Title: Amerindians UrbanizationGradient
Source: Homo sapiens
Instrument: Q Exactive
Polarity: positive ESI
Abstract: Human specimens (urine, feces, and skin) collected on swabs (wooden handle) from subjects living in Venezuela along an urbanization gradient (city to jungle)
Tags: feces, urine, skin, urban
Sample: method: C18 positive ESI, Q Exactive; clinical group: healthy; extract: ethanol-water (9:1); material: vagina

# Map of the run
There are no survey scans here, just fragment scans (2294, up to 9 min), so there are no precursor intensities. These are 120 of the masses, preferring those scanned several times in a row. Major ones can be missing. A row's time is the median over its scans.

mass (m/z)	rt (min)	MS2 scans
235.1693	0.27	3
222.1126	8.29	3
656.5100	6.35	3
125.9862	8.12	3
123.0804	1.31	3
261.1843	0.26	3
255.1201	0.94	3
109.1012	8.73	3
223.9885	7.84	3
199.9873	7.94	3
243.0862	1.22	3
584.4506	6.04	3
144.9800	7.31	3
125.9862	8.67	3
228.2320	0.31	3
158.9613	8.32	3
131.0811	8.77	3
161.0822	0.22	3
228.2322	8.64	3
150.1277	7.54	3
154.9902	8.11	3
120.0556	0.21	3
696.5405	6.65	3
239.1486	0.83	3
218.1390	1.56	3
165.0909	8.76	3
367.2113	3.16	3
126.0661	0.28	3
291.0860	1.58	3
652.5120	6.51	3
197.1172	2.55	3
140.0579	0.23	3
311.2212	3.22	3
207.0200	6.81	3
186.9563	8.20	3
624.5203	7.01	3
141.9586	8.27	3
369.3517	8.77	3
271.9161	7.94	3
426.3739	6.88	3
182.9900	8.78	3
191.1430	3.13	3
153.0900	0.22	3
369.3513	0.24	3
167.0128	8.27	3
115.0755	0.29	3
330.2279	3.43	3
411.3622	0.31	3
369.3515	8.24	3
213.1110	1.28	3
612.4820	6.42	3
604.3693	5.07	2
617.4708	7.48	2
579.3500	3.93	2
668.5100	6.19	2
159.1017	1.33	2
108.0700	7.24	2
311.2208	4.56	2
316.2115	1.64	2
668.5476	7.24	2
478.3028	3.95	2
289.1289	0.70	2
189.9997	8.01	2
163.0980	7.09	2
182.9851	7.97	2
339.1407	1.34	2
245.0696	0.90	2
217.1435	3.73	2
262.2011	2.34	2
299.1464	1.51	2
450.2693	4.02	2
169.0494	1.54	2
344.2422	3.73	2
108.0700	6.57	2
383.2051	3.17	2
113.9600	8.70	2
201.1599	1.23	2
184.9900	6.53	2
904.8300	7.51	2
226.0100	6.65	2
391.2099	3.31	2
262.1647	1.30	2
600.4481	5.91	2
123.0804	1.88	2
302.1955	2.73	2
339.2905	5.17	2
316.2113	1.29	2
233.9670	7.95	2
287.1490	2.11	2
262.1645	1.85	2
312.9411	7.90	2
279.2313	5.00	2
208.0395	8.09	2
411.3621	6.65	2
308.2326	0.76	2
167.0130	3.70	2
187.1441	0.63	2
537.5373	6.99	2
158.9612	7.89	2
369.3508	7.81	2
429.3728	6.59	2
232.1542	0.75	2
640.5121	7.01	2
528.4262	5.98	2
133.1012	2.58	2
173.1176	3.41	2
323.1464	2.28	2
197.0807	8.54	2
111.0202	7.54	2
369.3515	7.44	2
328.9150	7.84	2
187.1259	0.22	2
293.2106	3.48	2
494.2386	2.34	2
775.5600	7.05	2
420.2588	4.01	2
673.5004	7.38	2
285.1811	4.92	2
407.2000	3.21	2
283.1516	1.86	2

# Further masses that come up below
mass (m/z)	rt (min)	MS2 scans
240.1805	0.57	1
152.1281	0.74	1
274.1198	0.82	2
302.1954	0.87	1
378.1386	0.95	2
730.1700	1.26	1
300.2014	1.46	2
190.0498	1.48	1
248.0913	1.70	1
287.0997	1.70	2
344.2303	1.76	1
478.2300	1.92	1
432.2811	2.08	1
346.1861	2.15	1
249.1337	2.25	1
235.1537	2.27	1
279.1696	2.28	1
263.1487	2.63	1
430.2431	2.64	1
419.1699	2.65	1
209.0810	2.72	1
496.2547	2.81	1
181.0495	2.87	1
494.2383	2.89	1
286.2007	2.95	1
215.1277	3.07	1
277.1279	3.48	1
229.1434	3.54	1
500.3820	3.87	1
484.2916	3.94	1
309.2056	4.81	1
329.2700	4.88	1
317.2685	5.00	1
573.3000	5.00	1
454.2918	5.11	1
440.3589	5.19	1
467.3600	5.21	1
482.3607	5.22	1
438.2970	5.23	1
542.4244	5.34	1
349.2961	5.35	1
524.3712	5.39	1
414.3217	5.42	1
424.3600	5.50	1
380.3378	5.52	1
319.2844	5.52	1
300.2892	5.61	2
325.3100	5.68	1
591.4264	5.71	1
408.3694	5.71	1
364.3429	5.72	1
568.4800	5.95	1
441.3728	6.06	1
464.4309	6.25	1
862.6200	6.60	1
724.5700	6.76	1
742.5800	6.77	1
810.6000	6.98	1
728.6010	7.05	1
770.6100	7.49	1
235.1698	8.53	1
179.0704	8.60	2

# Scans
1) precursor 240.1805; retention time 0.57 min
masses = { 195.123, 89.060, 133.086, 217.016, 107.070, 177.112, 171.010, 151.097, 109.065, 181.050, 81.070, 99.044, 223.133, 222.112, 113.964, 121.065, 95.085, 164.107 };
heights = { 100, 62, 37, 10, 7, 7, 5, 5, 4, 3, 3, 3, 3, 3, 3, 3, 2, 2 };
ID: Likely 3,6,9,12-Tetraoxatetradecan-1-ol, CCOCCOCCOCCOCCO (C10H22O5, [M+NH4]+). Estimated probability 0.71. Class: Organooxygen compounds.
Possible structures for C10H22O5 [M+NH4]+ (probability):
  3,6,9,12-Tetraoxatetradecan-1-ol, CCOCCOCCOCCOCCO, p=71%
  something else, p=29%
Assigned peaks:
  89.060: C4H9O2+
  107.070: C4H11O3+
  151.097: C6H15O4+
  177.112: C8H17O4+
  195.123: C8H19O5+

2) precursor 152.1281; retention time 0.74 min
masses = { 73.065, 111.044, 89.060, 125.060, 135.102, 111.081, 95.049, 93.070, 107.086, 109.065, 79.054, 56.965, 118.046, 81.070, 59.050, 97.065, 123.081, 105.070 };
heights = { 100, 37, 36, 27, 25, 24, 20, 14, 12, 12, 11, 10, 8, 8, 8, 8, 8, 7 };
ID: Tentatively 2-(2-Ethoxyethoxy)ethanol, CCOCCOCCO (C6H14O3, [M+NH4]+).

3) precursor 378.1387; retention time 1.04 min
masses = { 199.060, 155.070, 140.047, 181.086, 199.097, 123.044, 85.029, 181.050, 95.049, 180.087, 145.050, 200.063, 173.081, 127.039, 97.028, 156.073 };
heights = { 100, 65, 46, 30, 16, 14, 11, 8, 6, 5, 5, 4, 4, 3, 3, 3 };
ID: [M+NH4]+ of C15H20O10: Glucosyringic acid, COc1cc(C(=O)O)cc(OC)c1OC1OC(CO)C(O)C(O)C1O, or an isomer much like it. Estimated probability 0.94. Class: Tannins.
Possible structures for C15H20O10 [M+NH4]+ (probability):
  Glucosyringic acid, COc1cc(C(=O)O)cc(OC)c1OC1OC(CO)C(O)C(O)C1O, p=35%
  Benzoic acid + 1O, 2MeO, O-Hex, COc1cc(C(=O)OC2OC(CO)C(O)C(O)C2O)cc(OC)c1O, p=18%
  something else, p=47%
Assigned peaks:
  85.029: C4H5O2+
  95.049: C6H7O+
  123.044: C7H7O2+
  140.047: C7H8O3+•
  145.050: C6H9O4+
  155.070: C8H11O3+
  180.087: C6H14NO5+
  181.050: C9H9O4+
  181.086: C10H13O3+
  199.060: C9H11O5+
  199.097: C10H15O4+

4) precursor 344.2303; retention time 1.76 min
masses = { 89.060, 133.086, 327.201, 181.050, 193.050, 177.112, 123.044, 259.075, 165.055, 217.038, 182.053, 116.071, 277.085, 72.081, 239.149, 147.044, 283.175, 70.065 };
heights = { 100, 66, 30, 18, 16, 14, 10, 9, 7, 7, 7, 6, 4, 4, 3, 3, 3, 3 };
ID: Likely heptaethylene glycol, OCCOCCOCCOCCOCCOCCOCCO (C14H30O8, [M+NH4]+). Estimated probability 0.79.
Possible structures for C14H30O8 [M+NH4]+ (probability):
  heptaethylene glycol, OCCOCCOCCOCCOCCOCCOCCO, p=79%
  something else, p=21%
Assigned peaks:
  89.060: C4H9O2+
  123.044: C7H7O2+
  165.055: C9H9O3+
  177.112: C8H17O4+
  327.201: C14H31O8+

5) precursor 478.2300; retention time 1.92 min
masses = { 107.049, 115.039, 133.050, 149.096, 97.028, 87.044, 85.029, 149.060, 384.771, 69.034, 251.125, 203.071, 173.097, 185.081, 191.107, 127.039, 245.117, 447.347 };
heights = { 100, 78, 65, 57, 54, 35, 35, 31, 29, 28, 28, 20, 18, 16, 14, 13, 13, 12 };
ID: [M+NH4]+ of C21H32O11; a weak lead is CC(CCc1ccc(O)cc1)OC1OC(COC2OCC(O)(CO)C2O)C(O)C(O)C1O or something close to it. Estimated probability 0.60. Class: Fatty Acyls.
Assigned peaks:
  69.034: C4H5O+
  85.029: C4H5O2+
  87.044: C4H7O2+
  97.028: C5H5O2+
  107.049: C7H7O+
  115.039: C5H7O3+
  127.039: C6H7O3+
  133.050: C5H9O4+
  149.060: C9H9O2+
  149.096: C10H13O+
  173.097: C12H13O+
  185.081: C9H13O4+
  191.107: C12H15O2+
  203.071: C12H11O3+
  245.117: C15H17O3+

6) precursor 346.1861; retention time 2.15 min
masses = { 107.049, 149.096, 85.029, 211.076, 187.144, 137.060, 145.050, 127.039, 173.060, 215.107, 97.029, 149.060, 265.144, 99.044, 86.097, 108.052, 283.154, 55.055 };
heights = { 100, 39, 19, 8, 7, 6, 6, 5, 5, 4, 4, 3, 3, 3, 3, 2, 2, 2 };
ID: [M+NH4]+ of C16H24O7; a weak lead is Rhododendrin, CC(CCc1ccc(O)cc1)OC1OC(CO)C(O)C(O)C1O or something close to it. Estimated probability 0.68. Class: Fatty Acyls.
Assigned peaks:
  85.029: C4H5O2+
  97.029: C5H5O2+
  107.049: C7H7O+
  127.039: C6H7O3+
  137.060: C8H9O2+
  145.050: C6H9O4+
  149.096: C10H13O+
  173.060: C11H9O2+
  215.107: C14H15O2+

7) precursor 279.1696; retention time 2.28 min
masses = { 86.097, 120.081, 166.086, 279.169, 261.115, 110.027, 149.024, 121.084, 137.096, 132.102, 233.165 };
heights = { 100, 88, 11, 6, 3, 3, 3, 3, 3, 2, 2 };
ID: [M+H]+ of C15H22N2O3; a weak lead is H-Leu-Phe-OH, CC(C)CC(N)C(=O)NC(Cc1ccccc1)C(=O)O or something close to it. Estimated probability 0.52. Class: Carboxylic acids and derivatives.
Assigned peaks:
  86.097: C5H12N+
  120.081: C8H10N+
  166.086: C9H12NO2+
  279.169: precursor

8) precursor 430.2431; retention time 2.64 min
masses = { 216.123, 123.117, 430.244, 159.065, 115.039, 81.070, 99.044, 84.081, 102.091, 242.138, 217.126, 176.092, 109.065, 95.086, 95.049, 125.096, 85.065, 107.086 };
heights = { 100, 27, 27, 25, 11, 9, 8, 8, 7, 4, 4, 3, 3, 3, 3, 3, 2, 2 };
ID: Likely COC(=O)CCC(=O)OCCN1C(C)(C)CC(OC(=O)CCC(=O)OC)CC1(C)C (C21H35NO8, [M+H]+). Estimated probability 0.76. Class: Carboxylic acids and derivatives.
Possible structures for C21H35NO8 [M+H]+ (probability):
  COC(=O)CCC(=O)OCCN1C(C)(C)CC(OC(=O)CCC(=O)OC)CC1(C)C, p=76%
  something else, p=24%
Assigned peaks:
  81.070: C6H9+
  84.081: C5H10N+ tetrahydropyridinium (piperidine type)
  99.044: C5H7O2+
  102.091: C5H12NO+
  115.039: C5H7O3+
  123.117: C9H15+
  159.065: C7H11O4+
  216.123: C10H18NO4+
  242.138: C12H20NO4+
  430.244: precursor

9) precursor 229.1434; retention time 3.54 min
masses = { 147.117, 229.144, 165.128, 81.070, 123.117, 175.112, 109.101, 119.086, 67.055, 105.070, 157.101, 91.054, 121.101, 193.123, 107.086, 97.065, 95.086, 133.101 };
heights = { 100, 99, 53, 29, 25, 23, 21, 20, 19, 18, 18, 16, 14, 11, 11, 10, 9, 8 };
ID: C12H20O4, [M+H]+: FA 12:2;O2 or an isomer (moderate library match). (fatty acid).
Assigned peaks:
  67.055: C5H7+
  81.070: C6H9+
  91.054: C7H7+
  95.086: C7H11+
  97.065: C6H9O+
  105.070: C8H9+
  107.086: C8H11+
  109.101: C8H13+
  119.086: C9H11+
  123.117: C9H15+
  147.117: C11H15+
  157.101: C12H13+
  165.128: C11H17O+
  175.112: C12H15O+
  193.123: C12H17O2+
  229.144: precursor

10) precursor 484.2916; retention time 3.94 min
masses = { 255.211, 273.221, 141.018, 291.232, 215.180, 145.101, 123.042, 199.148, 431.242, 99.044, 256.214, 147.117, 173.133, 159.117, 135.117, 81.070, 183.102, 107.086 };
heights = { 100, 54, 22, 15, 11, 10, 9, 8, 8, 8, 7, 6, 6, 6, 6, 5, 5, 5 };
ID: [M+NH4]+ of C25H38O8; probably Androsterone glucuronide, CC12CCC3C(CCC4CC(OC5OC(C(=O)O)C(O)C(O)C5O)CCC43C)C1CCC2=O or a near isomer. Estimated probability 0.74. Class: Steroids and steroid derivatives.
Assigned peaks:
  81.070: C6H9+
  99.044: C5H7O2+
  107.086: C8H11+
  135.117: C10H15+
  141.018: C6H5O4+
  145.101: C11H13+
  147.117: C11H15+
  159.117: C12H15+
  173.133: C13H17+
  183.102: C10H15O3+
  199.148: C15H19+
  215.180: C16H23+
  255.211: C19H27+
  273.221: C19H29O+
  291.232: C19H31O2+
  431.242: C25H35O6+

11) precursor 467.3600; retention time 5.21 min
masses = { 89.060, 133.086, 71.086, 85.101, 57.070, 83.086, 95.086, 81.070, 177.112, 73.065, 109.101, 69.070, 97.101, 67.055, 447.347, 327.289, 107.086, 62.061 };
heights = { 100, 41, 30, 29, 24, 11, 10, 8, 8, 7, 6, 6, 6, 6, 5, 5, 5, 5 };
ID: [M+H]+ of C24H50O8; a weak lead is CCCCCCCCCCOCCOCCOCCOCCOCCOCCOCCO or something close to it. Estimated probability 0.53. Class: Organooxygen compounds.
Assigned peaks:
  57.070: C4H9+
  67.055: C5H7+
  69.070: C5H9+
  71.086: C5H11+
  73.065: C4H9O+
  81.070: C6H9+
  83.086: C6H11+
  85.101: C6H13+
  89.060: C4H9O2+
  95.086: C7H11+
  97.101: C7H13+
  107.086: C8H11+
  109.101: C8H13+
  177.112: C8H17O4+

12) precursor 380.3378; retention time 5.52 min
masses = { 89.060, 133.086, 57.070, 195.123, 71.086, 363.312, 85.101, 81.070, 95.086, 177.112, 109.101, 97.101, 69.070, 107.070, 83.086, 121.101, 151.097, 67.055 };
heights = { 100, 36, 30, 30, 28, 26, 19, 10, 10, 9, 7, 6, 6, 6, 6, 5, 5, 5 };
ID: [M+NH4]+ of C20H42O5; probably 3,6,9,12-Tetraoxatetracosan-1-ol, CCCCCCCCCCCCOCCOCCOCCOCCO or a near isomer. Estimated probability 0.77. Class: Organooxygen compounds.
Assigned peaks:
  57.070: C4H9+
  67.055: C5H7+
  69.070: C5H9+
  71.086: C5H11+
  81.070: C6H9+
  83.086: C6H11+
  85.101: C6H13+
  95.086: C7H11+
  97.101: C7H13+
  107.070: C4H11O3+
  109.101: C8H13+
  151.097: C6H15O4+
  195.123: C8H19O5+
  363.312: C20H43O5+

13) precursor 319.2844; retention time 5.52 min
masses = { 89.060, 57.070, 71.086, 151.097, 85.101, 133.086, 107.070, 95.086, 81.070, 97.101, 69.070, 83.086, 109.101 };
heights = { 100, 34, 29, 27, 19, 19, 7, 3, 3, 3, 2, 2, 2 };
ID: Neutral formula C18H38O4 ([M+H]+); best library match Triethylene Glycol Monododecyl Ether, SMILES CCCCCCCCCCCCOCCOCCOCCO. Chain, branch and double-bond positions are not determined.
Assigned peaks:
  57.070: C4H9+
  71.086: C5H11+
  85.101: C6H13+
  97.101: C7H13+
  107.070: C4H11O3+
  151.097: C6H15O4+

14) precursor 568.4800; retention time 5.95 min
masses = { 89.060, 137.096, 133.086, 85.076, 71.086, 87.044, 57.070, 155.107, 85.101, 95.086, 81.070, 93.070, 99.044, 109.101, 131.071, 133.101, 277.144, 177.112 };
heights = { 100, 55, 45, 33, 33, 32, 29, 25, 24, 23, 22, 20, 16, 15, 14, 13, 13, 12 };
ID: [M+NH4]+ of C30H62O8; a weak lead is CCCCCCCCCCCCCCCCOCCOCCOCCOCCOCCOCCOCCO or something close to it. Estimated probability 0.51.
Possible structures for C30H62O8 [M+NH4]+ (probability):
  CCCCCCCCCCCCCCCCOCCOCCOCCOCCOCCOCCOCCO, p=38%
  something else, p=62%
Assigned peaks:
  57.070: C4H9+
  71.086: C5H11+
  81.070: C6H9+
  85.101: C6H13+
  87.044: C4H7O2+
  93.070: C7H9+
  95.086: C7H11+
  99.044: C5H7O2+
  109.101: C8H13+
  131.071: C6H11O3+
  137.096: C9H13O+
  155.107: C9H15O2+

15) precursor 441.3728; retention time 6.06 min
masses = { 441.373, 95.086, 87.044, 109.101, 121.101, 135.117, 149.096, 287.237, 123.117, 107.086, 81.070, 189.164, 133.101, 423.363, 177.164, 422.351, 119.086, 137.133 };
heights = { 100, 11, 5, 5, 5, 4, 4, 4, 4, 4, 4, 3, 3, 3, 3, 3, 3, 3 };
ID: [M+H]+ of C30H48O2. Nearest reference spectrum 11-oxo-alpha-amyrin, CC1CCC2(C)CCC3(C)C(=CC(=O)C4C5(C)CCC(O)C(C)(C)C5CCC43C)C2C1C; the fit is partial, so an isomer is as likely. (Lipids and lipid-like molecules / Prenol lipids).
Assigned peaks:
  81.070: C6H9+
  95.086: C7H11+
  107.086: C8H11+
  109.101: C8H13+
  119.086: C9H11+
  123.117: C9H15+
  135.117: C10H15+
  137.133: C10H17+
  149.096: C10H13O+
  177.164: C13H21+
  189.164: C14H21+
  287.237: C20H31O+
  423.363: C30H47O+
  441.373: precursor

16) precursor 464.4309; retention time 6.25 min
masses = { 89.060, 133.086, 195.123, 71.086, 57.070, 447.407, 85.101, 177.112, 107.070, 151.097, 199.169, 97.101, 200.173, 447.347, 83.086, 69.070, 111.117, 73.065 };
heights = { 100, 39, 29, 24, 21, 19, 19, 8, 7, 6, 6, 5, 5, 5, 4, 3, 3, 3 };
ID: [M+NH4]+ of C26H54O5; a weak lead is 2-[2-[2-(2-octadecoxyethoxy)ethoxy]ethoxy]ethanol, CCCCCCCCCCCCCCCCCCOCCOCCOCCOCCO or something close to it. Estimated probability 0.67. Class: Organooxygen compounds.
Assigned peaks:
  57.070: C4H9+
  71.086: C5H11+
  83.086: C6H11+
  85.101: C6H13+
  97.101: C7H13+
  107.070: C4H11O3+
  151.097: C6H15O4+
  195.123: C8H19O5+
  199.169: C12H23O2+
  447.407: C26H55O5+

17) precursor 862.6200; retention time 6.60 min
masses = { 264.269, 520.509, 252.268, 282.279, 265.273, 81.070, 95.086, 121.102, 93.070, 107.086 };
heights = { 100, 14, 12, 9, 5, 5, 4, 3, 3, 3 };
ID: Level 3: C46H87NO13 | [M+H]+ | Hex2Cer 18:1;O2/16:0 or isomer. Belongs to dihexosylceramide.
Assigned peaks:
  93.070: C7H9+
  95.086: C7H11+
  252.268: C17H34N+
  264.269: C18H34N+
  282.279: C18H36NO+
  520.509: C34H66NO2+

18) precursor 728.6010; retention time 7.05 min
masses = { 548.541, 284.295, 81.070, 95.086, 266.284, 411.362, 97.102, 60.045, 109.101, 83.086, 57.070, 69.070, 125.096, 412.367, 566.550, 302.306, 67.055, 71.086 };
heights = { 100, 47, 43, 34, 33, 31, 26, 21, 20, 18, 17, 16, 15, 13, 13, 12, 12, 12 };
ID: Probably HexCer 36:1;O2, C42H81NO8, as [M+H]+. Estimated probability 0.74.
Assigned peaks:
  57.070: C4H9+
  60.045: C2H6NO+
  67.055: C5H7+
  69.070: C5H9+
  71.086: C5H11+
  81.070: C6H9+
  83.086: C6H11+
  95.086: C7H11+
  97.102: C7H13+
  109.101: C8H13+
  266.284: C18H36N+
  284.295: C18H38NO+
  302.306: C18H40NO2+
  548.541: C36H70NO2+
  566.550: C36H72NO3+

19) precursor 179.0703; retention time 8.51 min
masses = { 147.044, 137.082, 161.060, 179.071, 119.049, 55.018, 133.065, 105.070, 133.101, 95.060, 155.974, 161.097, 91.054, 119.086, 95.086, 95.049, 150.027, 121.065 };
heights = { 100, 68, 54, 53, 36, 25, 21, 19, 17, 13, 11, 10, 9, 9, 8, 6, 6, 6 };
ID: [M+H]+ of C10H10O3; probably Coniferyl aldehyde, COc1cc(C=CC=O)ccc1O or a near isomer. Estimated probability 0.80.
Possible structures for C10H10O3 [M+H]+ (probability):
  Coniferyl aldehyde, COc1cc(C=CC=O)ccc1O, p=45%
  3-(3-hydroxy-4-methoxyphenyl)prop-2-enal, COc1ccc(C=CC=O)cc1O, p=7%
  something else, p=48%
Assigned peaks:
  55.018: C3H3O+
  91.054: C7H7+
  95.049: C6H7O+
  95.086: C7H11+
  105.070: C8H9+
  119.049: C8H7O+
  121.065: C8H9O+
  133.065: C9H9O+
  147.044: C9H7O2+
  161.060: C10H9O2+
  179.071: precursor

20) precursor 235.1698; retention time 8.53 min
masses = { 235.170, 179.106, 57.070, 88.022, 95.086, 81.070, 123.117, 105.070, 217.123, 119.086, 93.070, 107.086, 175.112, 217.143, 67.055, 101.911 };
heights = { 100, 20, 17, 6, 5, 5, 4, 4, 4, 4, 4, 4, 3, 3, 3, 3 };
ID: [M+H]+ of C15H22O2; probably 3,5-Ditert-butyl-4-hydroxybenzaldehyde, CC(C)(C)c1cc(C=O)cc(C(C)(C)C)c1O or a near isomer. Estimated probability 0.78.
Possible structures for C15H22O2 [M+H]+ (probability):
  3,5-Ditert-butyl-4-hydroxybenzaldehyde, CC(C)(C)c1cc(C=O)cc(C(C)(C)C)c1O, p=39%
  3,5-Di-tert-butylsalicylaldehyde, CC(C)(C)c1cc(C=O)c(O)c(C(C)(C)C)c1, p=9%
  something else, p=52%
Assigned peaks:
  57.070: C4H9+
  67.055: C5H7+
  81.070: C6H9+
  93.070: C7H9+
  95.086: C7H11+
  105.070: C8H9+
  107.086: C8H11+
  119.086: C9H11+
  123.117: C9H15+
  175.112: C12H15O+
  179.106: C11H15O2+
  235.170: precursor

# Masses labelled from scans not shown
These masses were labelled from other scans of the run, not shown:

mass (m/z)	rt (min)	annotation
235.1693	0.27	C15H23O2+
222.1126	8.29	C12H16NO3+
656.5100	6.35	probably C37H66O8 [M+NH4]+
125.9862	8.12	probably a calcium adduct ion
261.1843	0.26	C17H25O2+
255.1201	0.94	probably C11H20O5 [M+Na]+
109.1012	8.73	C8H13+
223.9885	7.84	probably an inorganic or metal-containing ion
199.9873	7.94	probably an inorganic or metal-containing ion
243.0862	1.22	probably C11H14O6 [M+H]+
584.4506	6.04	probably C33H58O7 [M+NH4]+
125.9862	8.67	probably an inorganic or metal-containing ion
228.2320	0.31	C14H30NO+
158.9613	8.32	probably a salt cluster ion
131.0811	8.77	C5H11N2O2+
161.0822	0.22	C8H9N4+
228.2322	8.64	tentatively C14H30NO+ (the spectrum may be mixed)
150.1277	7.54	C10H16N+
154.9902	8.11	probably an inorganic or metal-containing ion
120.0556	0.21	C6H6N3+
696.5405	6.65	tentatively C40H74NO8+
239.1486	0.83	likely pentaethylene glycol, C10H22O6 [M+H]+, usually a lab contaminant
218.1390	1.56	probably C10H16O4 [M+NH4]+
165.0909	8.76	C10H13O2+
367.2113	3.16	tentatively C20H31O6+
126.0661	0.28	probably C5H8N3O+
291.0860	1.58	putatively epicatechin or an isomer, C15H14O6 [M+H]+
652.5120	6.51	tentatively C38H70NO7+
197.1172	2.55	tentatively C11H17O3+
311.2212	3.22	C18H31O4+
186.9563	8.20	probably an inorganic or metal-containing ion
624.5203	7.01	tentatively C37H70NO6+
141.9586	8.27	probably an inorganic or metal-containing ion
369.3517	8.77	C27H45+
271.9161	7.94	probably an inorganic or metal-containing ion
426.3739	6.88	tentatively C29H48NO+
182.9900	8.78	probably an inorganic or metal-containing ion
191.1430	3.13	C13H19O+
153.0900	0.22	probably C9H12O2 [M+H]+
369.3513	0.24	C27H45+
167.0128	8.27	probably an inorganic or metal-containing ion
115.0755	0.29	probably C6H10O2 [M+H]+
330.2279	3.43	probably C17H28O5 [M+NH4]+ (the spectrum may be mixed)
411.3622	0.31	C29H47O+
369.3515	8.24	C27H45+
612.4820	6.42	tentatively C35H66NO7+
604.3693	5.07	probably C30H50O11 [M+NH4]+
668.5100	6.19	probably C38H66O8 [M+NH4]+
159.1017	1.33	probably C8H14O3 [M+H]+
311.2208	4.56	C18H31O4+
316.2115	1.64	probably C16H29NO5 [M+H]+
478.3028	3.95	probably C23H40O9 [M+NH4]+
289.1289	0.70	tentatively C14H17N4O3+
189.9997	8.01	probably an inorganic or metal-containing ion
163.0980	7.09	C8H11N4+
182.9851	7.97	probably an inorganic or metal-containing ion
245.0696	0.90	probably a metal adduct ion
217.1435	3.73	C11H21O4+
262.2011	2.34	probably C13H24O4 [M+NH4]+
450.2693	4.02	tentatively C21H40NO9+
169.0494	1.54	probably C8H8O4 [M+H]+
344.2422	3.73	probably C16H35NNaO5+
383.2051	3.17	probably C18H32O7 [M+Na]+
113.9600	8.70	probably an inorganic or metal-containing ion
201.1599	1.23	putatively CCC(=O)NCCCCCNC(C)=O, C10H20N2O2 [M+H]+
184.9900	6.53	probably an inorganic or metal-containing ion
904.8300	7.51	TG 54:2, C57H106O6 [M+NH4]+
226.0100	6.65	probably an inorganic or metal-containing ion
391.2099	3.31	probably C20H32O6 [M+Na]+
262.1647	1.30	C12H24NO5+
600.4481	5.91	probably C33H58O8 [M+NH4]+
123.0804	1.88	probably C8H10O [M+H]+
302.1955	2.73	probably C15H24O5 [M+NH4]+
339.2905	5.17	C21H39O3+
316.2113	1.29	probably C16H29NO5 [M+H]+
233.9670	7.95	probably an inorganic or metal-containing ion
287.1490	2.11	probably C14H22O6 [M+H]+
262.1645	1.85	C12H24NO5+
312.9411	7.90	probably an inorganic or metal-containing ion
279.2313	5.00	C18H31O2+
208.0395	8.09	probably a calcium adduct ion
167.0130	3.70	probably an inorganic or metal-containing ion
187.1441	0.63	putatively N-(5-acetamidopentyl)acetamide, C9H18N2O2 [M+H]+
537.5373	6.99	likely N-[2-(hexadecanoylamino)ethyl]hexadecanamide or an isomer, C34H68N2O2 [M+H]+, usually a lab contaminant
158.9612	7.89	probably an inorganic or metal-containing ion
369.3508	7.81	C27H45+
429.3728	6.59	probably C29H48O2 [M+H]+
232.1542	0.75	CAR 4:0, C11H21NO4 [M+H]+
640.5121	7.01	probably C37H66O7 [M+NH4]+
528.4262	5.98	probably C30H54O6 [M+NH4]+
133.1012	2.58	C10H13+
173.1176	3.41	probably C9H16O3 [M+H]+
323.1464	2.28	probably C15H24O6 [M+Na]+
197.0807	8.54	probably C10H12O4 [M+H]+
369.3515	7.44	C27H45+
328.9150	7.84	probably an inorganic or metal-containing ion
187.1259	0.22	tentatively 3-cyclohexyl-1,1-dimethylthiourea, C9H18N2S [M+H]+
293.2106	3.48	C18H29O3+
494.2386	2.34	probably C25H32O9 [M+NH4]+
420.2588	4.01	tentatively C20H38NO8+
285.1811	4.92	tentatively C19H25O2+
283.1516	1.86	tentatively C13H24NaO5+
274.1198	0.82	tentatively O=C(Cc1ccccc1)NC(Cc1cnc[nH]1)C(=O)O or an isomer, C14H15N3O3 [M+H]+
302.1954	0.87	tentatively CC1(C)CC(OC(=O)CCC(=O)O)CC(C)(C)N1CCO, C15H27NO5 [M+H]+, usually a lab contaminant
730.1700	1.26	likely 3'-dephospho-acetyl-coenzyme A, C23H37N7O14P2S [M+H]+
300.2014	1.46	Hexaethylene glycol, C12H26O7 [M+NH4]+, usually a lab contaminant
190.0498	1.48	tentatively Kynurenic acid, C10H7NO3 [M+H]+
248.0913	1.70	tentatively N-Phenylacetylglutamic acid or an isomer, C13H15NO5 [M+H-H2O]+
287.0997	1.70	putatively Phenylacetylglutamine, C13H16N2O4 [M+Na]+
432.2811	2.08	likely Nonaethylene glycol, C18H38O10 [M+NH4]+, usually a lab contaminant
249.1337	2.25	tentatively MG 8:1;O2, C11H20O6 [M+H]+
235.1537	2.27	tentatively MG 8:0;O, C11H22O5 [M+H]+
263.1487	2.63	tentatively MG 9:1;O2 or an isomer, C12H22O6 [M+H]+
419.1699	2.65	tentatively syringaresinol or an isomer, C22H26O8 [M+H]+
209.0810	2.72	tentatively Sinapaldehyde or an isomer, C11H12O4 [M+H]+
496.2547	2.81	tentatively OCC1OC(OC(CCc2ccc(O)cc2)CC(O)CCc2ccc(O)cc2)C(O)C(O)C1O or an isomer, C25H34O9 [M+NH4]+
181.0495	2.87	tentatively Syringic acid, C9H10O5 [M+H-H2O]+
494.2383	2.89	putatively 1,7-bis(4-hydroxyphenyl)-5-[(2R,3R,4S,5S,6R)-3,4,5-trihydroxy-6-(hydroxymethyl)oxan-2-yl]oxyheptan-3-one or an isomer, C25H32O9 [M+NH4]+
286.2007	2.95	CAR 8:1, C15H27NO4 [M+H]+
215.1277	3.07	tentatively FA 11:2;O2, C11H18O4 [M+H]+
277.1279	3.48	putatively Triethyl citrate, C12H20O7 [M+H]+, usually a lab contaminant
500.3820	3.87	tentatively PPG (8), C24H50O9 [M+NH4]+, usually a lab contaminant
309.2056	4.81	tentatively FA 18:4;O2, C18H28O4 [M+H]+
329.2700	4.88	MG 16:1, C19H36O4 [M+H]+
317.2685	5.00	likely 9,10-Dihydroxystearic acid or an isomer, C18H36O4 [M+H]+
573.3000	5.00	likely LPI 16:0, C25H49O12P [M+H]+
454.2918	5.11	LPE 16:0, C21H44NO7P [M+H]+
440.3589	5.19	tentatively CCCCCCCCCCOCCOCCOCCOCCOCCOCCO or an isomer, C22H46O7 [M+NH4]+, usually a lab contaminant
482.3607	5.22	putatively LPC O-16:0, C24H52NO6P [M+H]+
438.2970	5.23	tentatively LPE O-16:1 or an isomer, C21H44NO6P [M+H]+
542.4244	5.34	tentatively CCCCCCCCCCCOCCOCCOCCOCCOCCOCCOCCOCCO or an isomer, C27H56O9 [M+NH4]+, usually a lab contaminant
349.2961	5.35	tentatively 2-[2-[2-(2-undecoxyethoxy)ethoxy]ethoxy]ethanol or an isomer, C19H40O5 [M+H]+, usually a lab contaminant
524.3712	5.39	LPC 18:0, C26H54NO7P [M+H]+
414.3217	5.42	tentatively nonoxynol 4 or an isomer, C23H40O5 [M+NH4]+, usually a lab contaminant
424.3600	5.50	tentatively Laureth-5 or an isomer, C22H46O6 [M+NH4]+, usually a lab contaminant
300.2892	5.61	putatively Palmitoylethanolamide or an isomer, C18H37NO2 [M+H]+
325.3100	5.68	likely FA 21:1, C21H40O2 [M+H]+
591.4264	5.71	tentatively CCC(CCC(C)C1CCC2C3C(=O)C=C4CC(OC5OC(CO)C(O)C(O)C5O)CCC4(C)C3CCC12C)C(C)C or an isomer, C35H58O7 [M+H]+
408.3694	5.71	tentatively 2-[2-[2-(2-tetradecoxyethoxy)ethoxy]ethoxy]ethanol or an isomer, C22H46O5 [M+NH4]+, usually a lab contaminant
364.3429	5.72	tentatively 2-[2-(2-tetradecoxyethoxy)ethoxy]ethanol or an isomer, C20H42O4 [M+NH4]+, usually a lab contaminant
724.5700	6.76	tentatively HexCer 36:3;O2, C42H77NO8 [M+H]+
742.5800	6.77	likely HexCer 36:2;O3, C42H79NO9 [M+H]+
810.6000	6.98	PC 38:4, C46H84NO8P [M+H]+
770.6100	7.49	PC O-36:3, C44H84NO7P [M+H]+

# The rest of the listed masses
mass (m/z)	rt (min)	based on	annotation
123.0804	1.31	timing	probably [M+H-2H2O]+ of the molecule that gives 159.1017 (C8H14O3)
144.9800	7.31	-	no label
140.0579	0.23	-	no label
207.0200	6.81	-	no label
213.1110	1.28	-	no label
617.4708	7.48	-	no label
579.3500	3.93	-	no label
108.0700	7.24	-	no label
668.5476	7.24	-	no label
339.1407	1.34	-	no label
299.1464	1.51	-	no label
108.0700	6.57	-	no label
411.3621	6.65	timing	probably [M+H-H2O]+ of the molecule that gives 429.3728 (C29H48O2)
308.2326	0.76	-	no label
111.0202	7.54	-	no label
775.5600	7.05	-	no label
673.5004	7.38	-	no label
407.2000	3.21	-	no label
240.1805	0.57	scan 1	likely 3,6,9,12-Tetraoxatetradecan-1-ol, C10H22O5 [M+NH4]+, usually a lab contaminant
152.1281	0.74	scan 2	tentatively 2-(2-Ethoxyethoxy)ethanol, C6H14O3 [M+NH4]+, usually a lab contaminant
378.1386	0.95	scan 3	Glucosyringic acid or an isomer, C15H20O10 [M+NH4]+
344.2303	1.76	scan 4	likely heptaethylene glycol, C14H30O8 [M+NH4]+, usually a lab contaminant
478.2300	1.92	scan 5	tentatively CC(CCc1ccc(O)cc1)OC1OC(COC2OCC(O)(CO)C2O)C(O)C(O)C1O or an isomer, C21H32O11 [M+NH4]+
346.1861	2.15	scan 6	tentatively Rhododendrin or an isomer, C16H24O7 [M+NH4]+
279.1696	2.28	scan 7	tentatively H-Leu-Phe-OH or an isomer, C15H22N2O3 [M+H]+
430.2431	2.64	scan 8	likely COC(=O)CCC(=O)OCCN1C(C)(C)CC(OC(=O)CCC(=O)OC)CC1(C)C, C21H35NO8 [M+H]+, usually a lab contaminant
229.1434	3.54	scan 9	tentatively FA 12:2;O2 or an isomer, C12H20O4 [M+H]+
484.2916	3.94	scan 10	likely Androsterone glucuronide or an isomer, C25H38O8 [M+NH4]+
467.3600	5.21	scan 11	tentatively CCCCCCCCCCOCCOCCOCCOCCOCCOCCOCCO or an isomer, C24H50O8 [M+H]+, usually a lab contaminant
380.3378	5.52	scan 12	likely 3,6,9,12-Tetraoxatetracosan-1-ol or an isomer, C20H42O5 [M+NH4]+, usually a lab contaminant
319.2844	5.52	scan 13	putatively Triethylene Glycol Monododecyl Ether or an isomer, C18H38O4 [M+H]+, usually a lab contaminant
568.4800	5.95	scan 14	tentatively CCCCCCCCCCCCCCCCOCCOCCOCCOCCOCCOCCOCCO or an isomer, C30H62O8 [M+NH4]+, usually a lab contaminant
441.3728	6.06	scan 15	tentatively 11-oxo-alpha-amyrin or an isomer, C30H48O2 [M+H]+
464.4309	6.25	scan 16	tentatively 2-[2-[2-(2-octadecoxyethoxy)ethoxy]ethoxy]ethanol or an isomer, C26H54O5 [M+NH4]+, usually a lab contaminant
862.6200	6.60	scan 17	tentatively Hex2Cer 18:1;O2/16:0 or an isomer, C46H87NO13 [M+H]+
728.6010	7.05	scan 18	likely HexCer 36:1;O2, C42H81NO8 [M+H]+
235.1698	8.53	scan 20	likely 3,5-Ditert-butyl-4-hydroxybenzaldehyde or an isomer, C15H22O2 [M+H]+, usually a lab contaminant
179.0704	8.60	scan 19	likely Coniferyl aldehyde or an isomer, C10H10O3 [M+H]+

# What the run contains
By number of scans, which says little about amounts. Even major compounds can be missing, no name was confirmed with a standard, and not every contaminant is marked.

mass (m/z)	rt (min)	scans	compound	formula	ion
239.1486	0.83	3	likely pentaethylene glycol, usually a lab contaminant	C10H22O6	[M+H]+
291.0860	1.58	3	putatively epicatechin or an isomer	C15H14O6	[M+H]+
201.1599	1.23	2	putatively CCC(=O)NCCCCCNC(C)=O	C10H20N2O2	[M+H]+
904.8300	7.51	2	TG 54:2	C57H106O6	[M+NH4]+
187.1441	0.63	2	putatively N-(5-acetamidopentyl)acetamide	C9H18N2O2	[M+H]+
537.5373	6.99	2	likely N-[2-(hexadecanoylamino)ethyl]hexadecanamide or an isomer, usually a lab contaminant	C34H68N2O2	[M+H]+
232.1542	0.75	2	CAR 4:0	C11H21NO4	[M+H]+
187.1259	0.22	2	tentatively 3-cyclohexyl-1,1-dimethylthiourea	C9H18N2S	[M+H]+
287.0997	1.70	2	putatively Phenylacetylglutamine	C13H16N2O4	[M+Na]+
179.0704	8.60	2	likely Coniferyl aldehyde or an isomer	C10H10O3	[M+H]+
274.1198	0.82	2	tentatively O=C(Cc1ccccc1)NC(Cc1cnc[nH]1)C(=O)O or an isomer	C14H15N3O3	[M+H]+
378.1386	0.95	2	Glucosyringic acid or an isomer	C15H20O10	[M+NH4]+
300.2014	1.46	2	Hexaethylene glycol, usually a lab contaminant	C12H26O7	[M+NH4]+
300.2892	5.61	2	putatively Palmitoylethanolamide or an isomer	C18H37NO2	[M+H]+
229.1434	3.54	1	tentatively FA 12:2;O2 or an isomer	C12H20O4	[M+H]+
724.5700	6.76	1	tentatively HexCer 36:3;O2	C42H77NO8	[M+H]+
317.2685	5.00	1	likely 9,10-Dihydroxystearic acid or an isomer	C18H36O4	[M+H]+
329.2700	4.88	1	MG 16:1	C19H36O4	[M+H]+
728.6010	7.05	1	likely HexCer 36:1;O2	C42H81NO8	[M+H]+
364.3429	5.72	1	tentatively 2-[2-(2-tetradecoxyethoxy)ethoxy]ethanol or an isomer, usually a lab contaminant	C20H42O4	[M+NH4]+
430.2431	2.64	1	likely COC(=O)CCC(=O)OCCN1C(C)(C)CC(OC(=O)CCC(=O)OC)CC1(C)C, usually a lab contaminant	C21H35NO8	[M+H]+
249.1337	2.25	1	tentatively MG 8:1;O2	C11H20O6	[M+H]+
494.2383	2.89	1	putatively 1,7-bis(4-hydroxyphenyl)-5-[(2R,3R,4S,5S,6R)-3,4,5-trihydroxy-6-(hydroxymethyl)oxan-2-yl]oxyheptan-3-one or an isomer	C25H32O9	[M+NH4]+
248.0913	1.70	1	tentatively N-Phenylacetylglutamic acid or an isomer	C13H15NO5	[M+H-H2O]+
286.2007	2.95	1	CAR 8:1	C15H27NO4	[M+H]+
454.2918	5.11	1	LPE 16:0	C21H44NO7P	[M+H]+
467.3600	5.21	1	tentatively CCCCCCCCCCOCCOCCOCCOCCOCCOCCOCCO or an isomer, usually a lab contaminant	C24H50O8	[M+H]+
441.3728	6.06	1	tentatively 11-oxo-alpha-amyrin or an isomer	C30H48O2	[M+H]+
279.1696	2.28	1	tentatively H-Leu-Phe-OH or an isomer	C15H22N2O3	[M+H]+
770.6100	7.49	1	PC O-36:3	C44H84NO7P	[M+H]+
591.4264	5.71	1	tentatively CCC(CCC(C)C1CCC2C3C(=O)C=C4CC(OC5OC(CO)C(O)C(O)C5O)CCC4(C)C3CCC12C)C(C)C or an isomer	C35H58O7	[M+H]+
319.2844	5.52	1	putatively Triethylene Glycol Monododecyl Ether or an isomer, usually a lab contaminant	C18H38O4	[M+H]+
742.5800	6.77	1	likely HexCer 36:2;O3	C42H79NO9	[M+H]+
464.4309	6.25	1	tentatively 2-[2-[2-(2-octadecoxyethoxy)ethoxy]ethoxy]ethanol or an isomer, usually a lab contaminant	C26H54O5	[M+NH4]+
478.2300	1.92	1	tentatively CC(CCc1ccc(O)cc1)OC1OC(COC2OCC(O)(CO)C2O)C(O)C(O)C1O or an isomer	C21H32O11	[M+NH4]+
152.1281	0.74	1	tentatively 2-(2-Ethoxyethoxy)ethanol, usually a lab contaminant	C6H14O3	[M+NH4]+
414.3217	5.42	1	tentatively nonoxynol 4 or an isomer, usually a lab contaminant	C23H40O5	[M+NH4]+
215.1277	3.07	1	tentatively FA 11:2;O2	C11H18O4	[M+H]+
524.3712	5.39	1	LPC 18:0	C26H54NO7P	[M+H]+
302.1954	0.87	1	tentatively CC1(C)CC(OC(=O)CCC(=O)O)CC(C)(C)N1CCO, usually a lab contaminant	C15H27NO5	[M+H]+
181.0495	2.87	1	tentatively Syringic acid	C9H10O5	[M+H-H2O]+
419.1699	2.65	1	tentatively syringaresinol or an isomer	C22H26O8	[M+H]+
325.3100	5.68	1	likely FA 21:1	C21H40O2	[M+H]+
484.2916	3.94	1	likely Androsterone glucuronide or an isomer	C25H38O8	[M+NH4]+
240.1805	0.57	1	likely 3,6,9,12-Tetraoxatetradecan-1-ol, usually a lab contaminant	C10H22O5	[M+NH4]+
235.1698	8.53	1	likely 3,5-Ditert-butyl-4-hydroxybenzaldehyde or an isomer, usually a lab contaminant	C15H22O2	[M+H]+
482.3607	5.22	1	putatively LPC O-16:0	C24H52NO6P	[M+H]+
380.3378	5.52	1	likely 3,6,9,12-Tetraoxatetracosan-1-ol or an isomer, usually a lab contaminant	C20H42O5	[M+NH4]+
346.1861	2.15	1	tentatively Rhododendrin or an isomer	C16H24O7	[M+NH4]+
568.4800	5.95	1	tentatively CCCCCCCCCCCCCCCCOCCOCCOCCOCCOCCOCCOCCO or an isomer, usually a lab contaminant	C30H62O8	[M+NH4]+
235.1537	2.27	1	tentatively MG 8:0;O	C11H22O5	[M+H]+
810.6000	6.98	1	PC 38:4	C46H84NO8P	[M+H]+
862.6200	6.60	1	tentatively Hex2Cer 18:1;O2/16:0 or an isomer	C46H87NO13	[M+H]+
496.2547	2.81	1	tentatively OCC1OC(OC(CCc2ccc(O)cc2)CC(O)CCc2ccc(O)cc2)C(O)C(O)C1O or an isomer	C25H34O9	[M+NH4]+
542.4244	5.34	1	tentatively CCCCCCCCCCCOCCOCCOCCOCCOCCOCCOCCOCCO or an isomer, usually a lab contaminant	C27H56O9	[M+NH4]+
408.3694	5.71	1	tentatively 2-[2-[2-(2-tetradecoxyethoxy)ethoxy]ethoxy]ethanol or an isomer, usually a lab contaminant	C22H46O5	[M+NH4]+
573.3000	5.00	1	likely LPI 16:0	C25H49O12P	[M+H]+
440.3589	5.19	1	tentatively CCCCCCCCCCOCCOCCOCCOCCOCCOCCO or an isomer, usually a lab contaminant	C22H46O7	[M+NH4]+
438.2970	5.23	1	tentatively LPE O-16:1 or an isomer	C21H44NO6P	[M+H]+
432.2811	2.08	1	likely Nonaethylene glycol, usually a lab contaminant	C18H38O10	[M+NH4]+
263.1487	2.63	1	tentatively MG 9:1;O2 or an isomer	C12H22O6	[M+H]+
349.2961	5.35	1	tentatively 2-[2-[2-(2-undecoxyethoxy)ethoxy]ethoxy]ethanol or an isomer, usually a lab contaminant	C19H40O5	[M+H]+
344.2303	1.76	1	likely heptaethylene glycol, usually a lab contaminant	C14H30O8	[M+NH4]+
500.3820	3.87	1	tentatively PPG (8), usually a lab contaminant	C24H50O9	[M+NH4]+
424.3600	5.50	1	tentatively Laureth-5 or an isomer, usually a lab contaminant	C22H46O6	[M+NH4]+
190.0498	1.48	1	tentatively Kynurenic acid	C10H7NO3	[M+H]+
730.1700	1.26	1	likely 3'-dephospho-acetyl-coenzyme A	C23H37N7O14P2S	[M+H]+
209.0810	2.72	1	tentatively Sinapaldehyde or an isomer	C11H12O4	[M+H]+
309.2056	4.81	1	tentatively FA 18:4;O2	C18H28O4	[M+H]+
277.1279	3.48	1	putatively Triethyl citrate, usually a lab contaminant	C12H20O7	[M+H]+